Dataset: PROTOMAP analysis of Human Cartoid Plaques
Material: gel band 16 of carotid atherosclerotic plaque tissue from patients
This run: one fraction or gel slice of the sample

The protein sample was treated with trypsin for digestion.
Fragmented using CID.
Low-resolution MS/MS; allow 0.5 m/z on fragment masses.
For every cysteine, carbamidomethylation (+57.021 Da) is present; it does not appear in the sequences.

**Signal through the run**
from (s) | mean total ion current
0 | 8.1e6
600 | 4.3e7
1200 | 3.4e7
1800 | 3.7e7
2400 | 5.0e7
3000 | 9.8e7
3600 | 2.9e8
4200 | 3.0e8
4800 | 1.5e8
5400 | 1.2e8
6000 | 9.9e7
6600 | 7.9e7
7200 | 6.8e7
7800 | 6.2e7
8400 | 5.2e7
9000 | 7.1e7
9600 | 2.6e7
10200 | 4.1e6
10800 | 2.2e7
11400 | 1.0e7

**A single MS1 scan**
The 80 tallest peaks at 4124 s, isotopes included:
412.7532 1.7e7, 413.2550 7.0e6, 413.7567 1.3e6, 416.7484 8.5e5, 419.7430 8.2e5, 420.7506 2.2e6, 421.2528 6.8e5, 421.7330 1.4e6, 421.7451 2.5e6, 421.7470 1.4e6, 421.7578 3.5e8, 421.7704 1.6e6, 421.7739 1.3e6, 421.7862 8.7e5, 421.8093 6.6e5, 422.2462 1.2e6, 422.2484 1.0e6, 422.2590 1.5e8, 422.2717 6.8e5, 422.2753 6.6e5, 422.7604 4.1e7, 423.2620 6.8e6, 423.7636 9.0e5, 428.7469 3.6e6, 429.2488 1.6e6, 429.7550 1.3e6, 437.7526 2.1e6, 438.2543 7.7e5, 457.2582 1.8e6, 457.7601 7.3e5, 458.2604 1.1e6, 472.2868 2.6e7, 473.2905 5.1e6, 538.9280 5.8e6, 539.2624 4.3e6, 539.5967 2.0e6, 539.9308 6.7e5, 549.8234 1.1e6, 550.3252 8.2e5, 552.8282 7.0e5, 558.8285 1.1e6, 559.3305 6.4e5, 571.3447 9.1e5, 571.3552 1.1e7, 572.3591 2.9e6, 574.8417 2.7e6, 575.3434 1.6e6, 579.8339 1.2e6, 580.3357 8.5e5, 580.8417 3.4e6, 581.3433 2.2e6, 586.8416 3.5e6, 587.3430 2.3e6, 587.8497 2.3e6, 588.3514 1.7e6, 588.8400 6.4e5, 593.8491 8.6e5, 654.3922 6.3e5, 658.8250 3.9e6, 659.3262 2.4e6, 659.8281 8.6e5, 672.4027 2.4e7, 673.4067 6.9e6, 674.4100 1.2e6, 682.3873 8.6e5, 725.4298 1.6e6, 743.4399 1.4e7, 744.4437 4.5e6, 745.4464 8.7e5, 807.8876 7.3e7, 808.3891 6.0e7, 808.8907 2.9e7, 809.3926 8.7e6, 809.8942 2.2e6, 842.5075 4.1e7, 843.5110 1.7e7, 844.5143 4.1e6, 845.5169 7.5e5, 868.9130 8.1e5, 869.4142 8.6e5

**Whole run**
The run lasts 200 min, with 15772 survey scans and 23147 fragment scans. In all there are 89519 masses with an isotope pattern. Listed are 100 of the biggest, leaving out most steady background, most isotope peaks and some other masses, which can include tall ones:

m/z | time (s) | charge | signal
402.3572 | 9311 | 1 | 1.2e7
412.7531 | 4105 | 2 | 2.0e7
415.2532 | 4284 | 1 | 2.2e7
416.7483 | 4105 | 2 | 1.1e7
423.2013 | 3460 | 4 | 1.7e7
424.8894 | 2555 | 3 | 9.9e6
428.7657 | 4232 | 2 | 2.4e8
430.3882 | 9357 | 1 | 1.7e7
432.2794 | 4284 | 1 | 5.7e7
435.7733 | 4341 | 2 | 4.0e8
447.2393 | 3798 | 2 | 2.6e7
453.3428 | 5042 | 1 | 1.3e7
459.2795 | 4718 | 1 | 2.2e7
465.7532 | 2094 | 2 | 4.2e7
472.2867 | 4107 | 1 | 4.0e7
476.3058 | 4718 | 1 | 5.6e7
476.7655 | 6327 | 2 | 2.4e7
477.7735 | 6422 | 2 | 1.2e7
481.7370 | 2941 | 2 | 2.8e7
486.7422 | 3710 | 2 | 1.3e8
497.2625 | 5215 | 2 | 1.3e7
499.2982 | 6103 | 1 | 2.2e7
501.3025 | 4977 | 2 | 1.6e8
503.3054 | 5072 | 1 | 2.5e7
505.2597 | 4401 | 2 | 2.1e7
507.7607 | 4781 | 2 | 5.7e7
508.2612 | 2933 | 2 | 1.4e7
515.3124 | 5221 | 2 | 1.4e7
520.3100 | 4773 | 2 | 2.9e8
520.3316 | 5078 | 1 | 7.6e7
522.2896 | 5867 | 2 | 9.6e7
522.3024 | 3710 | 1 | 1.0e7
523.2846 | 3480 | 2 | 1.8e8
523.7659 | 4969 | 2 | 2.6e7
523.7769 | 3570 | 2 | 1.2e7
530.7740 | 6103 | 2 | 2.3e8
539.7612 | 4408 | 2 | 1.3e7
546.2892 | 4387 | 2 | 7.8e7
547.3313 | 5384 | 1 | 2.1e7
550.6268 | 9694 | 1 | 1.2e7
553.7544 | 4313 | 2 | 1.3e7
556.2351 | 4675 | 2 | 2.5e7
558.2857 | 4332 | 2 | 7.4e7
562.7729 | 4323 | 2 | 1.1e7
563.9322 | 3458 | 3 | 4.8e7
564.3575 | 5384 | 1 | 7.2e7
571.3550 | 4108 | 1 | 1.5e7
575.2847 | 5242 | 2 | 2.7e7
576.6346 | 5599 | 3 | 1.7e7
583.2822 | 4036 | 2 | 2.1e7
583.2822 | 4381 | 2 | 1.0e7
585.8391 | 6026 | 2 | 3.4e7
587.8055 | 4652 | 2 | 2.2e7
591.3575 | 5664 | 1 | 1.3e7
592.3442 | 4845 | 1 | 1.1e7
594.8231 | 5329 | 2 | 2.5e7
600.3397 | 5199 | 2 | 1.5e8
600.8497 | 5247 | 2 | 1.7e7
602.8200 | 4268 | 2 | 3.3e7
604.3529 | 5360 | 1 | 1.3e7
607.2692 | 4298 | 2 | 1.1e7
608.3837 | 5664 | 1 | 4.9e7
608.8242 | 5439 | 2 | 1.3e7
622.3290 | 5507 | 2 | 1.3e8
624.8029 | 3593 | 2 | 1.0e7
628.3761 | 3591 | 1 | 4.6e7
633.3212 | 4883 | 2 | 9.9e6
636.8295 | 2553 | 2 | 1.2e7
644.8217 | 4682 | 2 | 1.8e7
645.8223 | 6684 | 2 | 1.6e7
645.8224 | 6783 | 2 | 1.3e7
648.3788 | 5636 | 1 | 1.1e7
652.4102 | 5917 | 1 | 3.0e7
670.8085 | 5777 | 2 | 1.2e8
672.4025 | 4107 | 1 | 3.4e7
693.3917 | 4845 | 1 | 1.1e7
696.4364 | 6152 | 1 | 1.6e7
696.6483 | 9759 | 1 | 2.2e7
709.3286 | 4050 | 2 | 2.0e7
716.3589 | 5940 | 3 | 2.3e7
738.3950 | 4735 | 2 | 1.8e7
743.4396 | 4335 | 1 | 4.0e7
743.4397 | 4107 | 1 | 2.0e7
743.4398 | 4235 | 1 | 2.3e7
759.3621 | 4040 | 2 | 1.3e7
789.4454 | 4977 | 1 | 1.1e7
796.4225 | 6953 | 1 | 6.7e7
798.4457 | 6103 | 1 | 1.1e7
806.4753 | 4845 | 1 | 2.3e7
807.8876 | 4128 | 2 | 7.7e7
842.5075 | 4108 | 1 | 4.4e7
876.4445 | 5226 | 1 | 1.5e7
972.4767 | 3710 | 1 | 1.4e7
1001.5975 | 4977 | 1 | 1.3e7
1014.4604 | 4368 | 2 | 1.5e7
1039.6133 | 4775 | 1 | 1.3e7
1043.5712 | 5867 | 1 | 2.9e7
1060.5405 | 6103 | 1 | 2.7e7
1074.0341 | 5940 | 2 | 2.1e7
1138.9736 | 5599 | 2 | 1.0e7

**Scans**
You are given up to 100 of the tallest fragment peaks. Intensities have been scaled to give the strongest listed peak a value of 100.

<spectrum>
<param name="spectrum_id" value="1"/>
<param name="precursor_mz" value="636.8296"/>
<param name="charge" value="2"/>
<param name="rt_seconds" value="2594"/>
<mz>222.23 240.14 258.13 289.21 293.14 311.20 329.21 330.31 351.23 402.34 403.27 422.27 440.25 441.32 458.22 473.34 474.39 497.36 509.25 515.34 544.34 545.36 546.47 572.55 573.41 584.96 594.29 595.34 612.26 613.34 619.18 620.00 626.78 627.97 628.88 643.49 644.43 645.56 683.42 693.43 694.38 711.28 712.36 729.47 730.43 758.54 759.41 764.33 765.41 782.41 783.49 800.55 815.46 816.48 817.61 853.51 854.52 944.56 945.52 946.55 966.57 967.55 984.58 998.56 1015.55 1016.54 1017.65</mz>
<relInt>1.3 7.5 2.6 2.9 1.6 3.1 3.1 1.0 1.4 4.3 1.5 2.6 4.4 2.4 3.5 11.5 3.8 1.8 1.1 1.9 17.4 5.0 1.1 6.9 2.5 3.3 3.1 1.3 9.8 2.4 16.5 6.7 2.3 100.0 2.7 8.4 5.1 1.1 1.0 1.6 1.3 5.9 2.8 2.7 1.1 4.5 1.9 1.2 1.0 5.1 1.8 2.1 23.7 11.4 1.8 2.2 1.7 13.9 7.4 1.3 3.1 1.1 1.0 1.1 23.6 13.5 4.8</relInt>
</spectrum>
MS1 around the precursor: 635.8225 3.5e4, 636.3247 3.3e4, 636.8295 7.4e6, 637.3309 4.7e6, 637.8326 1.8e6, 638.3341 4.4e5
What each peak is: 289.21 y2 +NR; 402.34 y3 +L; 473.34 y4 +A; 544.34 y5 +A; 643.49 y6 +V; 758.54 y7 +D; 815.46 y8 +G; 944.56 y9 +E; 1015.55 y10 +A; 572.55 y11^2 +K; 258.13 b2 +EK; 329.21 b3 +A; 458.22 b4 +E; 729.47 b7 +GDV; 800.55 b8 +A; 984.58 b10 +AL; 240.14 b2-H2O; 311.20 b3-H2O; 440.25 b4-H2O; 612.26 b6-H2O; 711.28 b7-H2O; 782.41 b8-H2O; 853.51 b9-H2O; 966.57 b10-H2O; 627.97 parent-H2O^2; 403.27 y3 M+1; 474.39 y4 M+1; 545.36 y5 M+1; 730.43 b7 M+1; 759.41 y7 M+1; 816.48 y8 M+1; 945.52 y9 M+1; 1016.54 y10 M+1
Possible sequences: {"EKAEGDVAALNR": 0.99}

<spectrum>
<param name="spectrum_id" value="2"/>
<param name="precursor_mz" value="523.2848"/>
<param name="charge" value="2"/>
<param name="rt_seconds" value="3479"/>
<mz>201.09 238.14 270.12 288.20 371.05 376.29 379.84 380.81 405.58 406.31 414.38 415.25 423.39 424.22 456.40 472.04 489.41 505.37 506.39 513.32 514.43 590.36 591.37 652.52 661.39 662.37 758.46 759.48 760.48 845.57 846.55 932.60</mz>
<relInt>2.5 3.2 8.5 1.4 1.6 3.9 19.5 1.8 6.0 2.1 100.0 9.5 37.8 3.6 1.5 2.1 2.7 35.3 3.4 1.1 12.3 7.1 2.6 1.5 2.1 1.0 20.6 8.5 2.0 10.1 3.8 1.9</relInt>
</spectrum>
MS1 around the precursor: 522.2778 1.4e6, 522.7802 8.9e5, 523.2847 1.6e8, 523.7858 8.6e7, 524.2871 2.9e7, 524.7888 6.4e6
What each peak is: 376.29 y3 +NSR; 489.41 y4 +L; 590.36 y5 +T; 661.39 y6 +A; 758.46 y7 +P; 379.84 y7^2; 845.57 y8 +S; 423.39 y8^2; 201.09 b2 +LS; 288.20 b3 +S; 456.40 b5 +PA; 414.38 y8-H2O^2; 270.12 b3-H2O; 514.43 parent-H2O^2; 591.37 y5 M+1; 662.37 y6 M+1; 759.48 y7 M+1; 846.55 y8 M+1
Possible sequences: {"LSSPATLNSR": 0.99}

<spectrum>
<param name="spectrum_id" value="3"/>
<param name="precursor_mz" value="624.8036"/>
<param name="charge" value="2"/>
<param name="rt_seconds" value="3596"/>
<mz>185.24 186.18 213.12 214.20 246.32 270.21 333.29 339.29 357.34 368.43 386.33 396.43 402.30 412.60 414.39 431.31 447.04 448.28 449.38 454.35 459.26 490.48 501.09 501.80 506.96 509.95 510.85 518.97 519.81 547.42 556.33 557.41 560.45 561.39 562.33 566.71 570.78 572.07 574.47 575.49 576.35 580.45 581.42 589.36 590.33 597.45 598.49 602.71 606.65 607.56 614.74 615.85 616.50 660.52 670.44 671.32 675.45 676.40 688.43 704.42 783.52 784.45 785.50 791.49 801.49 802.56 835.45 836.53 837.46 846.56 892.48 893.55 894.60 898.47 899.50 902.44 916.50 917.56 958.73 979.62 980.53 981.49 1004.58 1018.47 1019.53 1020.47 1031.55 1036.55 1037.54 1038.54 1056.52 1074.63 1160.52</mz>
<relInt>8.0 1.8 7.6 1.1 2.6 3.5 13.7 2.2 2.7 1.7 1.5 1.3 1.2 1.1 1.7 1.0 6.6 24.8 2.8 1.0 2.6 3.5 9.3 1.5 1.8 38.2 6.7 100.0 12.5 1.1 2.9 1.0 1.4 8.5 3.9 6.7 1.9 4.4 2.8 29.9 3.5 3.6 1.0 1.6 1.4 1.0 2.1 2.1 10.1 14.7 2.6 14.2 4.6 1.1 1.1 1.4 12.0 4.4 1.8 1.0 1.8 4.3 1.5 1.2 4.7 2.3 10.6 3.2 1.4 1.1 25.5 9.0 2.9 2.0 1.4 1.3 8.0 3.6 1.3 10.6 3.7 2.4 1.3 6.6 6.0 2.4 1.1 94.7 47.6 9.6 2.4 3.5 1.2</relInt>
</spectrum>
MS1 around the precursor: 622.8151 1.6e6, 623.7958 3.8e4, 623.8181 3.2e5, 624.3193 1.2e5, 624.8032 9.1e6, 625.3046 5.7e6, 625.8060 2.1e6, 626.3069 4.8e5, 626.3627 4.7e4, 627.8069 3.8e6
What each peak is: 246.32 y2 +AR; 333.29 y3 +S; 448.28 y4 +D; 561.39 y5 +L; 675.45 y6 +N; 835.45 y7 +C; 892.48 y8 +G; 979.62 y9 +S; 490.48 y9^2; 1036.55 y10 +G; 518.97 y10^2; 575.49 y11^2 +I; 213.12 b2 +VI; 270.21 b3 +G; 357.34 b4 +S; 574.47 b6 +GC; 801.49 b8 +NL; 916.50 b9 +D; 1074.63 b11 +SA; 1018.47 y10-H2O; 509.95 y10-H2O^2; 339.29 b4-H2O; 556.33 b6-H2O; 784.45 b8-NH3; 1056.52 b11-H2O; 185.24 a2; 615.85 parent-H2O^2; 449.38 y4 M+1; 557.41 b6-H2O M+1; 562.33 y5 M+1; 676.40 y6 M+1; 785.50 b8-NH3 M+1; 802.56 b8 M+1; 836.53 y7 M+1; 893.55 y8 M+1; 917.56 b9 M+1; 980.53 y9 M+1; 1037.54 y10 M+1
Possible sequences: {"VIGSGCNLDSAR": 0.99}

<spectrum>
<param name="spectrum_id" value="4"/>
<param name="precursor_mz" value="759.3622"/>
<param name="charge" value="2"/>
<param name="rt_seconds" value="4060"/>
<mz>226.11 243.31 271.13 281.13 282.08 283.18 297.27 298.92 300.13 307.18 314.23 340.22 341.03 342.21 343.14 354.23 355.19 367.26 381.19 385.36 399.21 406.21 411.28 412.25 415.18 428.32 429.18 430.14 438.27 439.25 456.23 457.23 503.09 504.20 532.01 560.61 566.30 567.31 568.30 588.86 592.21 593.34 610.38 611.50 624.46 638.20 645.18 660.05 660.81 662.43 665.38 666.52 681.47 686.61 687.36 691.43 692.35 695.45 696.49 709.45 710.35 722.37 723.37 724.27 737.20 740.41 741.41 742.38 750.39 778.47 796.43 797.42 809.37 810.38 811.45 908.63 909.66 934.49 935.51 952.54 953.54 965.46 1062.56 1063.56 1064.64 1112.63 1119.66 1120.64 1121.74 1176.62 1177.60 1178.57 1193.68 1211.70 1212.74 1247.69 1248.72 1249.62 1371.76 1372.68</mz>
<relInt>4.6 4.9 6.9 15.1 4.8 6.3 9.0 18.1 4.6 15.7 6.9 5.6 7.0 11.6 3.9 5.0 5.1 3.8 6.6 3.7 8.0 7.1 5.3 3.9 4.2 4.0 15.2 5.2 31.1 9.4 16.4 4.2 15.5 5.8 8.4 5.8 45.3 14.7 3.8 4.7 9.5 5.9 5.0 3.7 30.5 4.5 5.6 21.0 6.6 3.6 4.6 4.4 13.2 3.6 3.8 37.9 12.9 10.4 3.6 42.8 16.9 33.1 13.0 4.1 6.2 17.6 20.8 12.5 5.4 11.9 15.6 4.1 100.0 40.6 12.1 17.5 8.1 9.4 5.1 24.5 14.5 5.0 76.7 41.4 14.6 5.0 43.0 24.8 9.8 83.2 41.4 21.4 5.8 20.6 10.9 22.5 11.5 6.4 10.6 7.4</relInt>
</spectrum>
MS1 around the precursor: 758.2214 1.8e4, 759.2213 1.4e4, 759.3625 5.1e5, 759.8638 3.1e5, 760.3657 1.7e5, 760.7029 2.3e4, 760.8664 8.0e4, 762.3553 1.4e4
What each peak is: 307.18 y2 +CK; 406.21 y3 +V; 566.30 y4 +C; 665.38 y5 +V; 722.37 y6 +G; 809.37 y7 +S; 908.63 y8 +V; 965.46 y9 +G; 1062.56 y10 +P; 532.01 y10^2; 1119.66 y11 +G; 1176.62 y12 +G; 588.86 y12^2; 1247.69 y13 +A; 624.46 y13^2; 660.05 y14^2 +A; 695.45 y15^2 +A; 271.13 b4; 342.21 b5 +A; 399.21 b6 +G; 456.23 b7 +G; 610.38 b9 +PG; 709.45 b10 +V; 796.43 b11 +S; 952.54 b13 +GV; 1112.63 b14 +C; 1211.70 b15 +V; 381.19 b6-H2O; 438.27 b7-H2O; 691.43 b10-H2O; 778.47 b11-H2O; 934.49 b13-H2O; 1193.68 b15-H2O; 243.31 a4; 314.23 a5; 428.32 a7; 681.47 a10; 1371.76 b16 or y15-H2O; 750.39 parent-H2O^2; 439.25 b7-H2O M+1; 457.23 b7 M+1; 567.31 y4 M+1; 692.35 b10-H2O M+1; 710.35 b10 M+1; 723.37 y6 M+1; 797.42 b11 M+1; 810.38 y7 M+1; 909.66 y8 M+1; 935.51 b13-H2O M+1; 953.54 b13 M+1; 1063.56 y10 M+1; 1120.64 y11 M+1; 1177.60 y12 M+1; 1212.74 b15 M+1; 1248.72 y13 M+1
Possible sequences: {"AGAAAGGPGVSGVCVCK": 0.99}

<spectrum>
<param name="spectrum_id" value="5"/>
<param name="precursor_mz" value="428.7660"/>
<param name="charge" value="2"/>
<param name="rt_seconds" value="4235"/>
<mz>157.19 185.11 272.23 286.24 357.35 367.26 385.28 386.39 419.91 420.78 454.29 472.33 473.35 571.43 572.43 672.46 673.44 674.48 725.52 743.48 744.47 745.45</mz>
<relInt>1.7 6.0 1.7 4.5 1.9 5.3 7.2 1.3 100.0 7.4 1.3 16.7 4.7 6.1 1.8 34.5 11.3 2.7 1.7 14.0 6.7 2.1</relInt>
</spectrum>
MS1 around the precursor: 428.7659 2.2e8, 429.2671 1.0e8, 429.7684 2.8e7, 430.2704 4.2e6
What each peak is: 272.23 y2 +PR; 157.19 y1-H2O; 286.24 a3; 472.33 y4 or b5; 419.91 parent-H2O^2
Possible sequences: {"VTIASLPR": 0.75}

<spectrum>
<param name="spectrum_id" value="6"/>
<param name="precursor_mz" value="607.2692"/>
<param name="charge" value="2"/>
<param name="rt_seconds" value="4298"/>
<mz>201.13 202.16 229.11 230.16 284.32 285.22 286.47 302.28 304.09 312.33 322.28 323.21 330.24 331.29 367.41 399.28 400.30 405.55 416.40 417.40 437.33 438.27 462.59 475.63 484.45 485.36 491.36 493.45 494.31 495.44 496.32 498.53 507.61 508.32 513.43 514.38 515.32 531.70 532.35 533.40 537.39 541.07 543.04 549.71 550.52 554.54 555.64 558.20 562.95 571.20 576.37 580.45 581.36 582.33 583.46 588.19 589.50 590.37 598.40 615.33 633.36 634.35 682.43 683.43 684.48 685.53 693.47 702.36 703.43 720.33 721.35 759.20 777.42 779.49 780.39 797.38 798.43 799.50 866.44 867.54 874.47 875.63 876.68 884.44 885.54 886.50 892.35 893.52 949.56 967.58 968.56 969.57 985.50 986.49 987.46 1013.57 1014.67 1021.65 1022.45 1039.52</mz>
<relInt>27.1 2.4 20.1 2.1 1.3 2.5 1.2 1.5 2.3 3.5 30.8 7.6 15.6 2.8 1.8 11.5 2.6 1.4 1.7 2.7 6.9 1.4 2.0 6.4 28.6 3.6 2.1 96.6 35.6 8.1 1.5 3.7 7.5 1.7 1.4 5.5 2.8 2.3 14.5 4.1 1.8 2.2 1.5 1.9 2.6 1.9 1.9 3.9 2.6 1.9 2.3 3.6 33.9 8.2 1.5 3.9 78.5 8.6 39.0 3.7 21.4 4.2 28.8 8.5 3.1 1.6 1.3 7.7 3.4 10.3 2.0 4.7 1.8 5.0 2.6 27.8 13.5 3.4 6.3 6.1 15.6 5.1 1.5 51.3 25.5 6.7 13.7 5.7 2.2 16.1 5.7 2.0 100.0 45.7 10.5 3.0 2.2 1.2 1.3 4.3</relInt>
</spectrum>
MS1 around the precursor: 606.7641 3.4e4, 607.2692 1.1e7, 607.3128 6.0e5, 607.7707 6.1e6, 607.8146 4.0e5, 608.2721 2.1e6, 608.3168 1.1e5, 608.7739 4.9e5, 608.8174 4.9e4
What each peak is: 322.28 y2 +FR; 437.33 y3 +D; 494.31 y4 +G; 581.36 y5 +S; 682.43 y6 +T; 797.38 y7 +D; 884.44 y8 +S; 985.50 y9 +T; 493.45 y9^2; 229.11 b2 +DI; 330.24 b3 +T; 417.40 b4 +S; 532.35 b5 +D; 633.36 b6 +T; 720.33 b7 +S; 777.42 b8 +G; 892.35 b9 +D; 1039.52 b10 +F; 779.49 y7-H2O; 866.44 y8-H2O; 967.58 y9-H2O; 484.45 y9-H2O^2; 312.33 b3-H2O; 399.28 b4-H2O; 514.38 b5-H2O; 615.33 b6-H2O; 702.36 b7-H2O; 874.47 b9-H2O; 201.13 a2; 598.40 parent-H2O^2; 400.30 b4-H2O M+1; 438.27 y3 M+1; 495.44 y4 M+1; 533.40 b5 M+1; 582.33 y5 M+1; 634.35 b6 M+1; 683.43 y6 M+1; 703.43 b7-H2O M+1; 721.35 b7 M+1; 798.43 y7 M+1; 875.63 b9-H2O M+1; 885.54 y8 M+1; 893.52 b9 M+1; 986.49 y9 M+1
Possible sequences: {"DITSDTSGDFR": 0.99}

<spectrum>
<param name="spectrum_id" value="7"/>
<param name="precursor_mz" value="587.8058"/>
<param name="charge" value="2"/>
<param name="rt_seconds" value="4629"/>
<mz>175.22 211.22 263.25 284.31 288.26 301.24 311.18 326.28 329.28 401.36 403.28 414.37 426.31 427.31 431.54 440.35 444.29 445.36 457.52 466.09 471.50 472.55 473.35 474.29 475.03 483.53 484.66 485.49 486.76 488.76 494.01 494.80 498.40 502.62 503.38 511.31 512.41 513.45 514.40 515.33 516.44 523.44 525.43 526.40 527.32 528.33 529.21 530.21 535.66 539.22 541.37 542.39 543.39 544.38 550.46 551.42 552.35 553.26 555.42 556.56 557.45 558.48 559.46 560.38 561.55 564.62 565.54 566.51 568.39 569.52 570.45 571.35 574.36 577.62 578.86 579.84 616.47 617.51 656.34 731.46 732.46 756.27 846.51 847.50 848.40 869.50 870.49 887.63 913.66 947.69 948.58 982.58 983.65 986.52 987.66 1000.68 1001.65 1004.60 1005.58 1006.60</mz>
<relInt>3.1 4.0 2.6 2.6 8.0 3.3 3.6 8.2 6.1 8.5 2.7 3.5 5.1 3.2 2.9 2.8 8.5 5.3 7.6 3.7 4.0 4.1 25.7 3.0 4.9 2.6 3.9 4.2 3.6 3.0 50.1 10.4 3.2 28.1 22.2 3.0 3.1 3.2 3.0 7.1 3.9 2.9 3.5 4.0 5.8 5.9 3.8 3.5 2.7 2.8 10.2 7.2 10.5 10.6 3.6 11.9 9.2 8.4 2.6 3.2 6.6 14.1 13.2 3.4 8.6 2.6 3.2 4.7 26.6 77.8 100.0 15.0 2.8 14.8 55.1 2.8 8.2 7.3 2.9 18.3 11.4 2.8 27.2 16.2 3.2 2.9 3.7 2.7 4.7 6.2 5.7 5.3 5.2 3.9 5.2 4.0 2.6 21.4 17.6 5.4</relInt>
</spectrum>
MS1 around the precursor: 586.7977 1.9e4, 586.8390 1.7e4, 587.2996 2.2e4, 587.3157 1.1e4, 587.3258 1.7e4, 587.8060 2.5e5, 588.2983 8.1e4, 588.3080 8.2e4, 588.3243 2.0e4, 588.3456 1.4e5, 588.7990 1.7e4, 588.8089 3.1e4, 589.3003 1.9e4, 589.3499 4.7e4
What each peak is: 175.22 y1 +R; 288.26 y2 +I; 401.36 y3 +L; 616.47 y5 +NT; 731.46 y6 +D; 846.51 y7 +D; 1004.60 y9 +GT; 329.28 b4; 444.29 b5 +D; 494.01 y9-H2O^2; 311.18 b4-H2O; 426.31 b5-H2O; 541.37 b6-H2O; 656.34 b7-NH3; 869.50 b9-H2O; 870.49 b9-NH3; 982.58 b10-H2O; 301.24 a4; 578.86 parent-H2O^2; 847.50 y7 M+1
Possible sequences: {"GLGTDDNTLIR": 0.99}

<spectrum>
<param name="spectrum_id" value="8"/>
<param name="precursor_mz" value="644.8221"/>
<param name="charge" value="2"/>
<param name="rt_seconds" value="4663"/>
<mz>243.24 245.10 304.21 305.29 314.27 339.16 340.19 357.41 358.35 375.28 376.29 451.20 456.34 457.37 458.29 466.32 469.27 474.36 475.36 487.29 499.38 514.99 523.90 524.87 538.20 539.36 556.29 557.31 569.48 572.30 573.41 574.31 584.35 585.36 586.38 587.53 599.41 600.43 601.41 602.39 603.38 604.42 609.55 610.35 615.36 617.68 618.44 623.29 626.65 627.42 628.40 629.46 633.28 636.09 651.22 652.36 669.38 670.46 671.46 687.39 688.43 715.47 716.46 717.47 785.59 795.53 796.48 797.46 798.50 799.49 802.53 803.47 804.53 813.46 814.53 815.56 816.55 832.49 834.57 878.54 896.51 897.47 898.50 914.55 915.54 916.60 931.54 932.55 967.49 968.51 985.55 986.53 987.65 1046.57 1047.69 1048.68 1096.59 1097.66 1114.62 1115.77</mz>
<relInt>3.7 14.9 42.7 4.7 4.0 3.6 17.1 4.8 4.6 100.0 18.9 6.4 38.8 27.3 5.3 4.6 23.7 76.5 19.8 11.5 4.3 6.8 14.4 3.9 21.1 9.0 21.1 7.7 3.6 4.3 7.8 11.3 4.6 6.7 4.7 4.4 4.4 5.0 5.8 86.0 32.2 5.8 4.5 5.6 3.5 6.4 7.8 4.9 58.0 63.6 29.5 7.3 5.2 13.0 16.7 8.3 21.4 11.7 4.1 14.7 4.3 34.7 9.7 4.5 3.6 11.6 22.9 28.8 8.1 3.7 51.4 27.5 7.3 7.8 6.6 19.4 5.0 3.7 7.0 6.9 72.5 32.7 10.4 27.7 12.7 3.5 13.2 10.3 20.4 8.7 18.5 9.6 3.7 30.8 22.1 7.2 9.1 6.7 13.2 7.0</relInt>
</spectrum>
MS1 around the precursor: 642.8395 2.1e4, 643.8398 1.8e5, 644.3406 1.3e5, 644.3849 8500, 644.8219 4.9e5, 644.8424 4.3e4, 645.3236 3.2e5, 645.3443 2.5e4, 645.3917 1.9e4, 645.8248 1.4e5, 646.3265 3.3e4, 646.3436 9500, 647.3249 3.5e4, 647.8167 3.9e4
What each peak is: 304.21 y2 +ER; 375.28 y3 +A; 474.36 y4 +V; 602.39 y5 +Q; 715.47 y6 +L; 802.53 y7 +S; 931.54 y8 +E; 466.32 y8^2; 1046.57 y9 +D; 523.90 y9^2; 243.24 b2 +EL; 487.29 b4 +DE; 574.31 b5 +S; 687.39 b6 +L; 815.56 b7 +Q; 914.55 b8 +V; 985.55 b9 +A; 1114.62 b10 +E; 456.34 y4-H2O; 584.35 y5-H2O; 585.36 y5-NH3; 340.19 b3-H2O; 469.27 b4-H2O; 556.29 b5-H2O; 669.38 b6-H2O; 797.46 b7-H2O; 896.51 b8-H2O; 967.49 b9-H2O; 1096.59 b10-H2O; 636.09 parent-H2O^2; 376.29 y3 M+1; 475.36 y4 M+1; 557.31 b5-H2O M+1; 603.38 y5 M+1; 670.46 b6-H2O M+1; 688.43 b6 M+1; 716.46 y6 M+1; 798.50 b7-H2O M+1; 803.47 y7 M+1; 816.55 b7 M+1; 897.47 b8-H2O M+1; 915.54 b8 M+1; 986.53 b9 M+1; 1047.69 y9 M+1; 1115.77 b10 M+1
Possible sequences: {"ELDESLQVAER": 0.99}

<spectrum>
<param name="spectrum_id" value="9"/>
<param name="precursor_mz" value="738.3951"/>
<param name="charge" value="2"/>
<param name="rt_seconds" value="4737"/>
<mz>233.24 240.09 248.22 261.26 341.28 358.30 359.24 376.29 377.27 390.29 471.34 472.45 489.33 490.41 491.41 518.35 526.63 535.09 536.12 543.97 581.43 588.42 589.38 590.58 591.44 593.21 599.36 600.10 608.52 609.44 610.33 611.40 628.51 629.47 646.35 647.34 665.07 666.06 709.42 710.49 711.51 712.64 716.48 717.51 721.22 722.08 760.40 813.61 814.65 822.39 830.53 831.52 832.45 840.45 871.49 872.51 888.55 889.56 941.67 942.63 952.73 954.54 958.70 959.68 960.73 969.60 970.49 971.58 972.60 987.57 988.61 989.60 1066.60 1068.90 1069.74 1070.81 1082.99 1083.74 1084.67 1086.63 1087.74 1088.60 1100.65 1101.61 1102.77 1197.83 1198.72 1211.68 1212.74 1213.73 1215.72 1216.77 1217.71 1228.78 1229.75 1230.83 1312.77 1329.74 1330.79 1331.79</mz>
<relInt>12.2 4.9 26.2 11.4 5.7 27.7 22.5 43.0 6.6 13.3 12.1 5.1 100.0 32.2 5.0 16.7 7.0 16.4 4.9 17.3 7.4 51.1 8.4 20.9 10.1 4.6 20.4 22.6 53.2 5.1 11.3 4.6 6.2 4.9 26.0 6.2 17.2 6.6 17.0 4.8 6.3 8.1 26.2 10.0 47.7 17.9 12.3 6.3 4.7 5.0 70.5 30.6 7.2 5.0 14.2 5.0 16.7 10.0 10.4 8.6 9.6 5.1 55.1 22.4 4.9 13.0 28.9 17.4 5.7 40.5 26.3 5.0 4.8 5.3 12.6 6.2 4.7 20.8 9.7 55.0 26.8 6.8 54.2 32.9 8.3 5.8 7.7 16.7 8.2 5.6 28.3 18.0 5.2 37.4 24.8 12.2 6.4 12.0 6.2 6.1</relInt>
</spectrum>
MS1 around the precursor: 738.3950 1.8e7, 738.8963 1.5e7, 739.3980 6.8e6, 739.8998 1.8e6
What each peak is: 248.22 y2 +TK; 376.29 y3 +Q; 489.33 y4 +L; 588.42 y5 +V; 716.48 y6 +Q; 830.53 y7 +N; 958.70 y8 +Q; 1086.63 y9 +Q; 543.97 y9^2; 1215.72 y10 +E; 608.52 y10^2; 665.07 y11^2 +L; 261.26 b2 +FL; 390.29 b3 +E; 518.35 b4 +Q; 646.35 b5 +Q; 760.40 b6 +N; 888.55 b7 +Q; 987.57 b8 +V; 1100.65 b9 +L; 1228.78 b10 +Q; 1329.74 b11 +T; 358.30 y3-H2O; 471.34 y4-H2O; 1198.72 y10-NH3; 628.51 b5-H2O; 871.49 b7-NH3; 969.60 b8-H2O; 970.49 b8-NH3; 1211.68 b10-NH3; 1312.77 b11-NH3; 233.24 a2; 377.27 y3 M+1; 472.45 y4-H2O M+1; 490.41 y4 M+1; 589.38 y5 M+1; 647.34 b5 M+1; 717.51 y6 M+1; 831.52 y7 M+1; 872.51 b7-NH3 M+1; 889.56 b7 M+1; 959.68 y8 M+1; 971.58 b8-NH3 M+1; 988.61 b8 M+1; 1087.74 y9 M+1; 1101.61 b9 M+1; 1212.74 b10-NH3 M+1; 1216.77 y10 M+1; 1229.75 b10 M+1; 1330.79 b11 M+1
Possible sequences: {"FLEQQNQVLQTK": 0.99}

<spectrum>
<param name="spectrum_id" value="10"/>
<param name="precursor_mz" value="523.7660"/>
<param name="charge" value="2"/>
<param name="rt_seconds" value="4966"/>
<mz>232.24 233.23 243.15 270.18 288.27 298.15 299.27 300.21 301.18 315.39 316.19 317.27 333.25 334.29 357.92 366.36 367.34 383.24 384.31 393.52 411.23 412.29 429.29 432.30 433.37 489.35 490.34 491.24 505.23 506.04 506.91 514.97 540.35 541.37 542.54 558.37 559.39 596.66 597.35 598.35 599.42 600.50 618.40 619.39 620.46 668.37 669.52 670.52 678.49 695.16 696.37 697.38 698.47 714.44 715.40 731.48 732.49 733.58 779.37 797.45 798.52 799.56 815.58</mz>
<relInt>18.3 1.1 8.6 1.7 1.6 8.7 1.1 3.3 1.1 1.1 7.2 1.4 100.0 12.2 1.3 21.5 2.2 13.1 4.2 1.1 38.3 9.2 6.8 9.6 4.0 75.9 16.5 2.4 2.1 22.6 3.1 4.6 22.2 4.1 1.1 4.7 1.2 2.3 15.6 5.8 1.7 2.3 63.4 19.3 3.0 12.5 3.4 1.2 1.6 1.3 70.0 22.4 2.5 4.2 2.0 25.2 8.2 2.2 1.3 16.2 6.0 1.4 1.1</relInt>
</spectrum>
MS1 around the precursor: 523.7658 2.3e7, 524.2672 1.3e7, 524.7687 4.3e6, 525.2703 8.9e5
What each peak is: 232.24 y2 +GR; 333.25 y3 +T; 432.30 y4 +V; 489.35 y5 +G; 618.40 y6 +E; 731.48 y7 +I; 366.36 y7^2; 429.29 b3 +EWI; 558.37 b4 +E; 600.50 y6-H2O; 298.15 b2-H2O; 411.23 b3-H2O; 540.35 b4-H2O; 597.35 b5-H2O; 696.37 b6-H2O; 797.45 b7-H2O; 514.97 parent-H2O^2; 412.29 b3-H2O M+1; 490.34 y5 M+1; 541.37 b4-H2O M+1; 559.39 b4 M+1; 619.39 y6 M+1; 697.38 b6-H2O M+1; 732.49 y7 M+1; 798.52 b7-H2O M+1
Possible sequences: {"EWIEGVTGR": 0.99}

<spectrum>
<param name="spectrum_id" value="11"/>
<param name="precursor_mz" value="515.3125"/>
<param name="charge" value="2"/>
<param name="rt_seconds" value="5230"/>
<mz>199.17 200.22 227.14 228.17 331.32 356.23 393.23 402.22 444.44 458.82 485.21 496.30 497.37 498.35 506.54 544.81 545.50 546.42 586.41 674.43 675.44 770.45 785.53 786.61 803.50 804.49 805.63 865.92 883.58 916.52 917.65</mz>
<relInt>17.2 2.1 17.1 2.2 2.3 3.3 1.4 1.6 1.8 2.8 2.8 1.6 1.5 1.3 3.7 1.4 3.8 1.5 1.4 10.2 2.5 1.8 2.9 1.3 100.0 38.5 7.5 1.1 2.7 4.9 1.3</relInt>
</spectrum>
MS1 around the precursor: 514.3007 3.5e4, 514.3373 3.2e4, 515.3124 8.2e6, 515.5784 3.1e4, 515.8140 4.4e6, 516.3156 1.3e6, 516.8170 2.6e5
What each peak is: 331.32 y3 +ALK; 545.50 y5 +TL; 674.43 y6 +E; 803.50 y7 +E; 916.52 y8 +I; 458.82 y8^2; 227.14 b2 +II; 356.23 b3 +E; 485.21 b4 +E; 770.45 b7 +TLA; 883.58 b8 +L; 785.53 y7-H2O; 199.17 a2; 506.54 parent-H2O^2; 546.42 y5 M+1; 675.44 y6 M+1; 786.61 y7-H2O M+1; 804.49 y7 M+1; 917.65 y8 M+1
Possible sequences: {"IIEETLALK": 0.99}

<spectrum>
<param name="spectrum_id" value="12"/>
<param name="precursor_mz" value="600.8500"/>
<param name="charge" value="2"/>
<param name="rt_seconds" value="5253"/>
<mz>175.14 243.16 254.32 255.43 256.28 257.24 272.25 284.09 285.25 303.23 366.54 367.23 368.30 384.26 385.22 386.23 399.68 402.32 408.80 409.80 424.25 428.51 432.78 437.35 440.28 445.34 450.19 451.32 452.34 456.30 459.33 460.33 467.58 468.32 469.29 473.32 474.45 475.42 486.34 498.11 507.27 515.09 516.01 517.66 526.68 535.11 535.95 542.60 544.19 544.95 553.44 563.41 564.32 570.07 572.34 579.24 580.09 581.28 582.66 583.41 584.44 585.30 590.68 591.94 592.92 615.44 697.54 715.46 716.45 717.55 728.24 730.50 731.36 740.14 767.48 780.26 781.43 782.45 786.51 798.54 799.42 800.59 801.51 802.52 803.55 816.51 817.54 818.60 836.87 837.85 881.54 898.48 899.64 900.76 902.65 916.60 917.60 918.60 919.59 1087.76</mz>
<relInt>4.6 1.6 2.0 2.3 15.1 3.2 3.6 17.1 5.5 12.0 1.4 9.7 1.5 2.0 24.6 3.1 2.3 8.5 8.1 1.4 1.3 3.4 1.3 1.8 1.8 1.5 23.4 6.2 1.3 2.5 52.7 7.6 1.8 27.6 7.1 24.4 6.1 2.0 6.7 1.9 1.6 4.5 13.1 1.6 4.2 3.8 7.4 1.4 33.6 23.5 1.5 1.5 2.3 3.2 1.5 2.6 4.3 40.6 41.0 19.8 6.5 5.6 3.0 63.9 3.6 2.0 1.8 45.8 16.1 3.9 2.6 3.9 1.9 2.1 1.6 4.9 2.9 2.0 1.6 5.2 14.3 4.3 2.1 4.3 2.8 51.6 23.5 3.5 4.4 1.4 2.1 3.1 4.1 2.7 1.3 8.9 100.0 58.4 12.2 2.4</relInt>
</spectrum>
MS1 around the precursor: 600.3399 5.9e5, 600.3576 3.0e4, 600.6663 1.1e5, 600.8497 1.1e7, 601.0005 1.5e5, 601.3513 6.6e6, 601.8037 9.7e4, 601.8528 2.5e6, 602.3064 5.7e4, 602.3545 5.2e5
What each peak is: 175.14 y1 +R; 303.23 y2 +K; 402.32 y3 +V; 473.32 y4 +A; 715.46 y6 +IE; 816.51 y7 +T; 408.80 y7^2; 917.60 y8 +T; 459.33 y8^2; 516.01 y9^2 +I; 1087.76 y10 +G; 544.19 y10^2; 284.09 b3 +(ac)-AGI; 385.22 b4 +T; 486.34 b5 +T; 799.42 b8 +IEA; 898.48 b9 +V; 456.30 y4-NH3; 798.54 y7-H2O; 899.64 y8-H2O; 367.23 b4-H2O; 468.32 b5-H2O; 581.28 b6-H2O; 256.28 a3; 591.94 parent-H2O^2; 368.30 b4-H2O M+1; 386.23 b4 M+1; 469.29 b5-H2O M+1; 474.45 y4 M+1; 716.45 y6 M+1; 800.59 b8 M+1; 817.54 y7 M+1; 900.76 y8-H2O M+1; 918.60 y8 M+1
Possible sequences: {"(ac)-AGITTIEAVKR": 0.99}

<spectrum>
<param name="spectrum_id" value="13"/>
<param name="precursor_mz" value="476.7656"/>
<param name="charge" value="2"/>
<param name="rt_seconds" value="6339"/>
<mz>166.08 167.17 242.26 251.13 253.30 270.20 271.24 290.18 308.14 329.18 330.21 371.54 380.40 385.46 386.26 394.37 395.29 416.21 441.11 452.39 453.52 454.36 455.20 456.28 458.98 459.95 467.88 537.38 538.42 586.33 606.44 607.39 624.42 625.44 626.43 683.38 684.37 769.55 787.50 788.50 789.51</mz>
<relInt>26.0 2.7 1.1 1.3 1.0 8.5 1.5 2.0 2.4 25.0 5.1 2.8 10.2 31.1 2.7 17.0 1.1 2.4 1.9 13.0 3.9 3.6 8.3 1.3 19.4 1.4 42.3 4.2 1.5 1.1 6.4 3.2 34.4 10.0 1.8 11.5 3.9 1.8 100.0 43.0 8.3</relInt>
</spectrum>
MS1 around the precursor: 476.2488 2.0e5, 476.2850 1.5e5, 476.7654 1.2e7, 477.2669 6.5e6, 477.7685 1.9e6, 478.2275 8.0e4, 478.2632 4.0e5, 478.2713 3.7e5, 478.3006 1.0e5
What each peak is: 166.08 y1 +F; 329.18 y2 +Y; 416.21 y3 +S; 683.38 y6 +PIG; 270.20 b2 +RL; 537.38 b5 +PIG; 624.42 b6 +S; 787.50 b7 +Y; 394.37 b7^2; 455.20 y4-H2O; 606.44 b6-H2O; 242.26 a2; 452.39 a4; 467.88 parent-H2O^2; 456.28 y4-H2O M+1; 538.42 b5 M+1; 625.44 b6 M+1; 684.37 y6 M+1; 788.50 b7 M+1
Possible sequences: {"RLPIGSYF": 0.99}

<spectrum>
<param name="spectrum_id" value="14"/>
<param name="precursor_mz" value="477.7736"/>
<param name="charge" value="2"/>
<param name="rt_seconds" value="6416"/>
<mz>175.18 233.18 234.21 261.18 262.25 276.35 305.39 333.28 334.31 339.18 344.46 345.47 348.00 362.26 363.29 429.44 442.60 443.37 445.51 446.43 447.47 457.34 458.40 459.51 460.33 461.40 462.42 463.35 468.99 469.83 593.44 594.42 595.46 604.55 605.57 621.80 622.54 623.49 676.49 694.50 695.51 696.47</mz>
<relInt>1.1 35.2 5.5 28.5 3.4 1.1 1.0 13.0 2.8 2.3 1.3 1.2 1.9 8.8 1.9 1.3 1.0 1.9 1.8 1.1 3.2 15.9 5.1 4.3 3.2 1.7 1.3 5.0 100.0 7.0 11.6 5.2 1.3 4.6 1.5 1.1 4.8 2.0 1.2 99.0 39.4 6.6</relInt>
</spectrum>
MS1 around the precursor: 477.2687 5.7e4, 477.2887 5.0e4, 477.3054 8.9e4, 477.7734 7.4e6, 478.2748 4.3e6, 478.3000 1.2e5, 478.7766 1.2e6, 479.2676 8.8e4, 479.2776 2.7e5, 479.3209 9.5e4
What each peak is: 333.28 y3 +GTR; 593.44 y5 +IF; 694.50 y6 +T; 261.18 b2 +FI; 362.26 b3 +T; 622.54 b5 +IF; 463.35 y4-NH3; 457.34 b4-H2O; 604.55 b5-H2O; 233.18 a2; 447.47 a4; 468.99 parent-H2O^2; 363.29 b3 M+1; 458.40 b4-H2O M+1; 605.57 b5-H2O M+1; 623.49 b5 M+1; 695.51 y6 M+1
Possible sequences: {"FITIFGTR": 0.99}

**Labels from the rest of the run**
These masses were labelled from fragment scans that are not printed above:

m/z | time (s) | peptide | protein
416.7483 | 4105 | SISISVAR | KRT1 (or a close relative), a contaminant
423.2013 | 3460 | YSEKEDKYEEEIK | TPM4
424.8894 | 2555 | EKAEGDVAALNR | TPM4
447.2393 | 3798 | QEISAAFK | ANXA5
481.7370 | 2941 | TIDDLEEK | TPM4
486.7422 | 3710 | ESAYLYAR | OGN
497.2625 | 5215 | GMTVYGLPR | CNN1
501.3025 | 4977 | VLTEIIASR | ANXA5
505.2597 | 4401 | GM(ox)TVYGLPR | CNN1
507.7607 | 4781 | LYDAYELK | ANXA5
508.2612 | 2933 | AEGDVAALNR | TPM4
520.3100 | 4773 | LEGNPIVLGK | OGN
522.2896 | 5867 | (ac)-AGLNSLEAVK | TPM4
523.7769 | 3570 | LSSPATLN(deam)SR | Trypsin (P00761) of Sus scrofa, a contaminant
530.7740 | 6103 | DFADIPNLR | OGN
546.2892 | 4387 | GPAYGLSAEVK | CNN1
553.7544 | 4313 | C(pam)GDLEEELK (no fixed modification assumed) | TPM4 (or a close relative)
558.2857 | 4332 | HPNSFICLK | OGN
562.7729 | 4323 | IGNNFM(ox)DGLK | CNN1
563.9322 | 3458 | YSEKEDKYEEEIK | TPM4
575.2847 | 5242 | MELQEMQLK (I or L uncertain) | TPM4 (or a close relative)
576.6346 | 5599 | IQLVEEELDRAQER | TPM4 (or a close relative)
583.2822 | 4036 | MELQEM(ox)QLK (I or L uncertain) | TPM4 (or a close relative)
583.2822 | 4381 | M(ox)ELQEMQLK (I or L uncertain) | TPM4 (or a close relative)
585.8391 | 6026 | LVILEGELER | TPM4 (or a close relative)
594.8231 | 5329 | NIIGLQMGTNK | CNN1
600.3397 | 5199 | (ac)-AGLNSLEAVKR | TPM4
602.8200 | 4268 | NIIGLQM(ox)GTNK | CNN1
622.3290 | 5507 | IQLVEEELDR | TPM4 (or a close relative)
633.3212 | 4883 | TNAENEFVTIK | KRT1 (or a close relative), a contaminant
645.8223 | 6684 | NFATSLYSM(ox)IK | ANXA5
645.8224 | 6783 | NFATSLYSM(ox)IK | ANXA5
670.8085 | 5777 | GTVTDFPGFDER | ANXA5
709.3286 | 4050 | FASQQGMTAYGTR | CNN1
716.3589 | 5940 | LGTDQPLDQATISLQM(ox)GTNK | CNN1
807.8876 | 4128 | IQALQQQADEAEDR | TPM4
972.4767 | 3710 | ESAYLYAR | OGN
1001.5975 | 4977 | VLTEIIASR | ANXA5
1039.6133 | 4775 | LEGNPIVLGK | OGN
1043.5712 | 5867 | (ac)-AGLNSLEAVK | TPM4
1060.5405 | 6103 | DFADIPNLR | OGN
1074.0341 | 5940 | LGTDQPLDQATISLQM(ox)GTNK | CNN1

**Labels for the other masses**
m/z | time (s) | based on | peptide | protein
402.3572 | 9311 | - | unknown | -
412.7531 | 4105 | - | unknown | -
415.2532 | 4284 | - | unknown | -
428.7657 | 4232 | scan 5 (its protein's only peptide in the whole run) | VTIASLPR (uncertain) | IRAG2, if the peptide is right (rests on one peptide)
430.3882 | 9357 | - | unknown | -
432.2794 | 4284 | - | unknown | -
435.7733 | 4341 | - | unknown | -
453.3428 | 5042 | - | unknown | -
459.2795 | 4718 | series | likely a PEG-type polymer or detergent, one of a series 44.026 Da apart in neutral mass | -
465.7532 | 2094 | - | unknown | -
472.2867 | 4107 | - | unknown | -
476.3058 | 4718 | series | likely a PEG-type polymer or detergent, one of a series 44.026 Da apart in neutral mass | -
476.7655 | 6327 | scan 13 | RLPIGSYF | OGN
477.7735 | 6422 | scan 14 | FITIFGTR | ANXA5
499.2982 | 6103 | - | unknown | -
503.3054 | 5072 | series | likely a PEG-type polymer or detergent, one of a series 44.026 Da apart in neutral mass | -
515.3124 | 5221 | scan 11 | IIEETLALK | ARPC2
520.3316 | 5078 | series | likely a PEG-type polymer or detergent, one of a series 44.026 Da apart in neutral mass | -
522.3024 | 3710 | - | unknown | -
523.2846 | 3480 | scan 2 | LSSPATLNSR | Trypsin (P00761) of Sus scrofa, a contaminant
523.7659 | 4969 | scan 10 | EWIEGVTGR | CNN1
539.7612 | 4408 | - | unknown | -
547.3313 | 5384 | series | likely a PEG-type polymer or detergent, one of a series 44.026 Da apart in neutral mass | -
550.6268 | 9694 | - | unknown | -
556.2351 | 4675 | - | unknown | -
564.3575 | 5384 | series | likely a PEG-type polymer or detergent, one of a series 44.026 Da apart in neutral mass | -
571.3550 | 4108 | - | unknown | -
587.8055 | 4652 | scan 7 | GLGTDDNTLIR | ANXA4
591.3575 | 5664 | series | likely a PEG-type polymer or detergent, one of a series 44.026 Da apart in neutral mass | -
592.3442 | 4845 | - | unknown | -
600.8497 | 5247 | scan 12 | (ac)-AGITTIEAVKR | TPM3 (or a close relative)
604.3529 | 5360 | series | likely a PEG-type polymer or detergent, one of a series 44.026 Da apart in neutral mass | -
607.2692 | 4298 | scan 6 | DITSDTSGDFR | ANXA1
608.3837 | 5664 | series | likely a PEG-type polymer or detergent, one of a series 44.026 Da apart in neutral mass | -
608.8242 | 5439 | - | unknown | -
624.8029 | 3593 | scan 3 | VIGSGCNLDSAR | LDHA (or a close relative)
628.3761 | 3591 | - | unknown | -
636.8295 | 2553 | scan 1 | EKAEGDVAALNR | TPM4
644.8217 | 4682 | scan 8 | ELDESLQVAER | CLU
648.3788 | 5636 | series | likely a PEG-type polymer or detergent, one of a series 44.026 Da apart in neutral mass | -
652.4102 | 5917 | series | likely a PEG-type polymer or detergent, one of a series 44.026 Da apart in neutral mass | -
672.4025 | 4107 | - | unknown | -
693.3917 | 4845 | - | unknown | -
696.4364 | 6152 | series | likely a PEG-type polymer or detergent, one of a series 44.026 Da apart in neutral mass | -
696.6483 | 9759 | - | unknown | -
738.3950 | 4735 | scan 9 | FLEQQNQVLQTK | KRT1 (or a close relative), a contaminant
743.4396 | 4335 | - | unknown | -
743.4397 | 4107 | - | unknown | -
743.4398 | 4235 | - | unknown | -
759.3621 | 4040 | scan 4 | AGAAAGGPGVSGVCVCK | IGFBP7
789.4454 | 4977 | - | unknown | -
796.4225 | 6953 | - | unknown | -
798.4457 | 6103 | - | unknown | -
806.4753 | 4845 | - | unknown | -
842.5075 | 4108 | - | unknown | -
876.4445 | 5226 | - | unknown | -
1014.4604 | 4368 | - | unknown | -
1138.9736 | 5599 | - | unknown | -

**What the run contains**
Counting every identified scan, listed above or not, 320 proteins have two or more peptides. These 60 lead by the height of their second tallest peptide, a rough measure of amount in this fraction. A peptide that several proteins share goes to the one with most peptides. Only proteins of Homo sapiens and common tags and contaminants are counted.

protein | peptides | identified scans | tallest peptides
Mimecan (OGN, P20774) | 23 | 96 | 2.9e8 2.3e8 1.3e8
Trypsin (P00761, Sus scrofa), a common contaminant | 20 | 68 | 4.3e8 1.8e8 3.1e6
Tropomyosin alpha-4 chain (TPM4, P67936) | 41 | 458 | 1.5e8 1.3e8 9.6e7
Annexin A5 (ANXA5, P08758) | 31 | 141 | 1.6e8 1.2e8 5.7e7
Calponin-1 (CNN1, P51911) | 20 | 173 | 7.8e7 3.3e7 2.6e7
Keratin, type II cytoskeletal 1 (KRT1, P04264), a common contaminant | 34 | 201 | 1.8e7 1.3e7 1.1e7
Annexin A1 (ANXA1, P04083) | 18 | 61 | 1.5e7 1.1e7 6.6e6
Insulin-like growth factor-binding protein 7 (IGFBP7, Q16270) | 13 | 73 | 1.3e7 9.5e6 2.6e6
Annexin A4 (ANXA4, P09525) | 24 | 121 | 2.2e7 9.0e6 8.8e6
Isoform 2 of Tropomyosin alpha-3 chain (TPM3, P06753-2) | 12 | 42 | 1.7e7 9.0e6 8.1e6
Actin-related protein 2/3 complex subunit 2 (ARPC2, O15144) | 19 | 79 | 1.4e7 8.9e6 6.9e6
Clusterin (CLU, P10909) | 23 | 95 | 1.8e7 8.6e6 7.2e6
Annexin A2 (ANXA2, P07355) | 17 | 43 | 1.0e7 8.2e6 4.3e6
L-lactate dehydrogenase A chain (LDHA, P00338) | 11 | 35 | 1.0e7 7.3e6 5.2e6
Keratin, type I cytoskeletal 10 (KRT10, P13645), a common contaminant | 29 | 82 | 7.2e6 6.4e6 4.8e6
Serum amyloid P-component (APCS, P02743) | 7 | 21 | 5.4e6 5.1e6 4.8e6
Actin, alpha skeletal muscle (ACTA1, P68133) (or a close relative) | 4 | 18 | 7.9e6 5.1e6 2.2e6
Caveolae-associated protein 1 (CAVIN1, Q6NZI2) | 10 | 38 | 6.7e6 5.0e6 5.0e6
Actin, cytoplasmic 1 (ACTB, P60709) (or a close relative) | 12 | 91 | 8.5e6 4.4e6 4.3e6
Carbonyl reductase [NADPH] 1 (CBR1, P16152) | 9 | 35 | 4.4e6 4.3e6 3.3e6
Keratin, type I cytoskeletal 9 (KRT9, P35527), a common contaminant | 22 | 89 | 6.6e6 4.2e6 3.6e6
Clathrin light chain A (CLTA, P09496) | 4 | 36 | 3.8e6 3.7e6 1.2e6
Apolipoprotein E (APOE, P02649) | 16 | 48 | 4.9e6 3.4e6 1.7e6
Vitronectin (VTN, P04004) | 6 | 20 | 3.0e6 3.0e6 1.1e6
Tropomyosin alpha-3 chain (TPM3, P06753) | 6 | 36 | 8.8e6 2.8e6 2.2e6
Heterogeneous nuclear ribonucleoprotein A1 (HNRNPA1, P09651) | 10 | 32 | 4.5e6 2.7e6 1.8e6
Albumin (ALB, P02768) | 26 | 75 | 5.9e6 2.5e6 2.2e6
Keratin, type II cytoskeletal 2 epidermal (KRT2, P35908), a common contaminant | 19 | 50 | 2.8e6 2.5e6 2.2e6
Fibrinogen alpha chain (FGA, P02671) | 21 | 57 | 2.5e6 2.4e6 1.7e6
Small ribosomal subunit protein eS1 (RPS3A, P61247) | 12 | 38 | 5.2e6 2.3e6 1.4e6
Complement C4-A (C4A, P0C0L4) (or a close relative) | 7 | 46 | 2.9e6 2.2e6 2.1e6
Calponin-3 (CNN3, Q15417) | 9 | 40 | 3.7e6 2.1e6 1.3e6
Apolipoprotein D (APOD, P05090) | 7 | 37 | 2.7e6 2.1e6 6.8e5
Complement component C9 (C9, P02748) | 11 | 27 | 2.8e6 2.1e6 1.3e6
NADH-cytochrome b5 reductase 3 (CYB5R3, P00387) | 5 | 9 | 4.1e6 2.0e6 3.2e5
Tubulin-folding cofactor B (TBCB, Q99426) | 5 | 22 | 2.2e6 1.9e6 1.9e6
Apolipoprotein A-IV (APOA4, P06727) | 19 | 39 | 2.6e6 1.8e6 1.7e6
Myosin light polypeptide 6 (MYL6, P60660) | 8 | 19 | 2.2e6 1.8e6 9.6e5
Immunoglobulin gamma-1 heavy chain (P0DOX5) | 7 | 29 | 2.4e6 1.6e6 9.2e5
Tropomyosin alpha-1 chain (TPM1, P09493) | 24 | 81 | 3.6e6 1.5e6 1.2e6
Tropomyosin beta chain (TPM2, P07951) | 8 | 22 | 2.7e6 1.5e6 3.5e5
Serine/threonine-protein phosphatase CPPED1 (CPPED1, Q9BRF8) | 5 | 8 | 1.7e6 1.5e6 1.3e6
Complement C1q subcomponent subunit A (C1QA, P02745) | 4 | 9 | 2.6e6 1.4e6 7.9e5
Serine/arginine-rich splicing factor 2 (SRSF2, Q01130) | 4 | 38 | 3.9e6 1.3e6 7.6e5
Microtubule-associated protein 1B (MAP1B, P46821) | 5 | 12 | 1.5e6 1.3e6 7.6e5
Biglycan (BGN, P21810) | 5 | 11 | 1.8e6 1.3e6 2.2e5
EGF-containing fibulin-like extracellular matrix protein 1 (EFEMP1, Q12805) | 14 | 49 | 1.3e6 1.2e6 1.0e6
Transgelin (TAGLN, Q01995) | 10 | 33 | 1.7e6 1.2e6 8.6e5
Microtubule-associated protein RP/EB family member 1 (MAPRE1, Q15691) | 8 | 20 | 1.4e6 1.2e6 1.2e6
ATP synthase F(1) complex subunit gamma, mitochondrial (ATP5F1C, P36542) | 6 | 7 | 1.5e6 1.2e6 3.3e5
Transcription elongation factor A protein-like 3 (TCEAL3, Q969E4) | 11 | 43 | 1.5e6 1.1e6 7.5e5
Prohibitin-2 (PHB2, Q99623) | 12 | 26 | 1.4e6 1.1e6 8.2e5
Small ribosomal subunit protein RACK1 (RACK1, P63244) | 11 | 20 | 1.1e6 1.1e6 6.3e5
Isoform 5 of Tropomyosin alpha-1 chain (TPM1, P09493-5) | 2 | 3 | 1.2e6 1.1e6
Hydroxyacyl-coenzyme A dehydrogenase, mitochondrial (HADH, Q16836) | 5 | 16 | 1.2e6 1.0e6 2.7e5
Glyceraldehyde-3-phosphate dehydrogenase (GAPDH, P04406) | 5 | 13 | 1.7e6 1.0e6 2.7e5
Immunoglobulin kappa light chain (P0DOX7) (or a close relative) | 3 | 10 | 1.2e6 1.0e6 6.6e5
2,4-dienoyl-CoA reductase [(3E)-enoyl-CoA-producing], mitochondrial (DECR1, Q16698) | 6 | 9 | 1.0e6 1.0e6 4.5e5
SAP domain-containing ribonucleoprotein (SARNP, P82979) | 7 | 12 | 1.1e6 9.9e5 8.8e5
Versican core protein (VCAN, P13611) | 6 | 10 | 1.1e6 9.9e5 7.7e5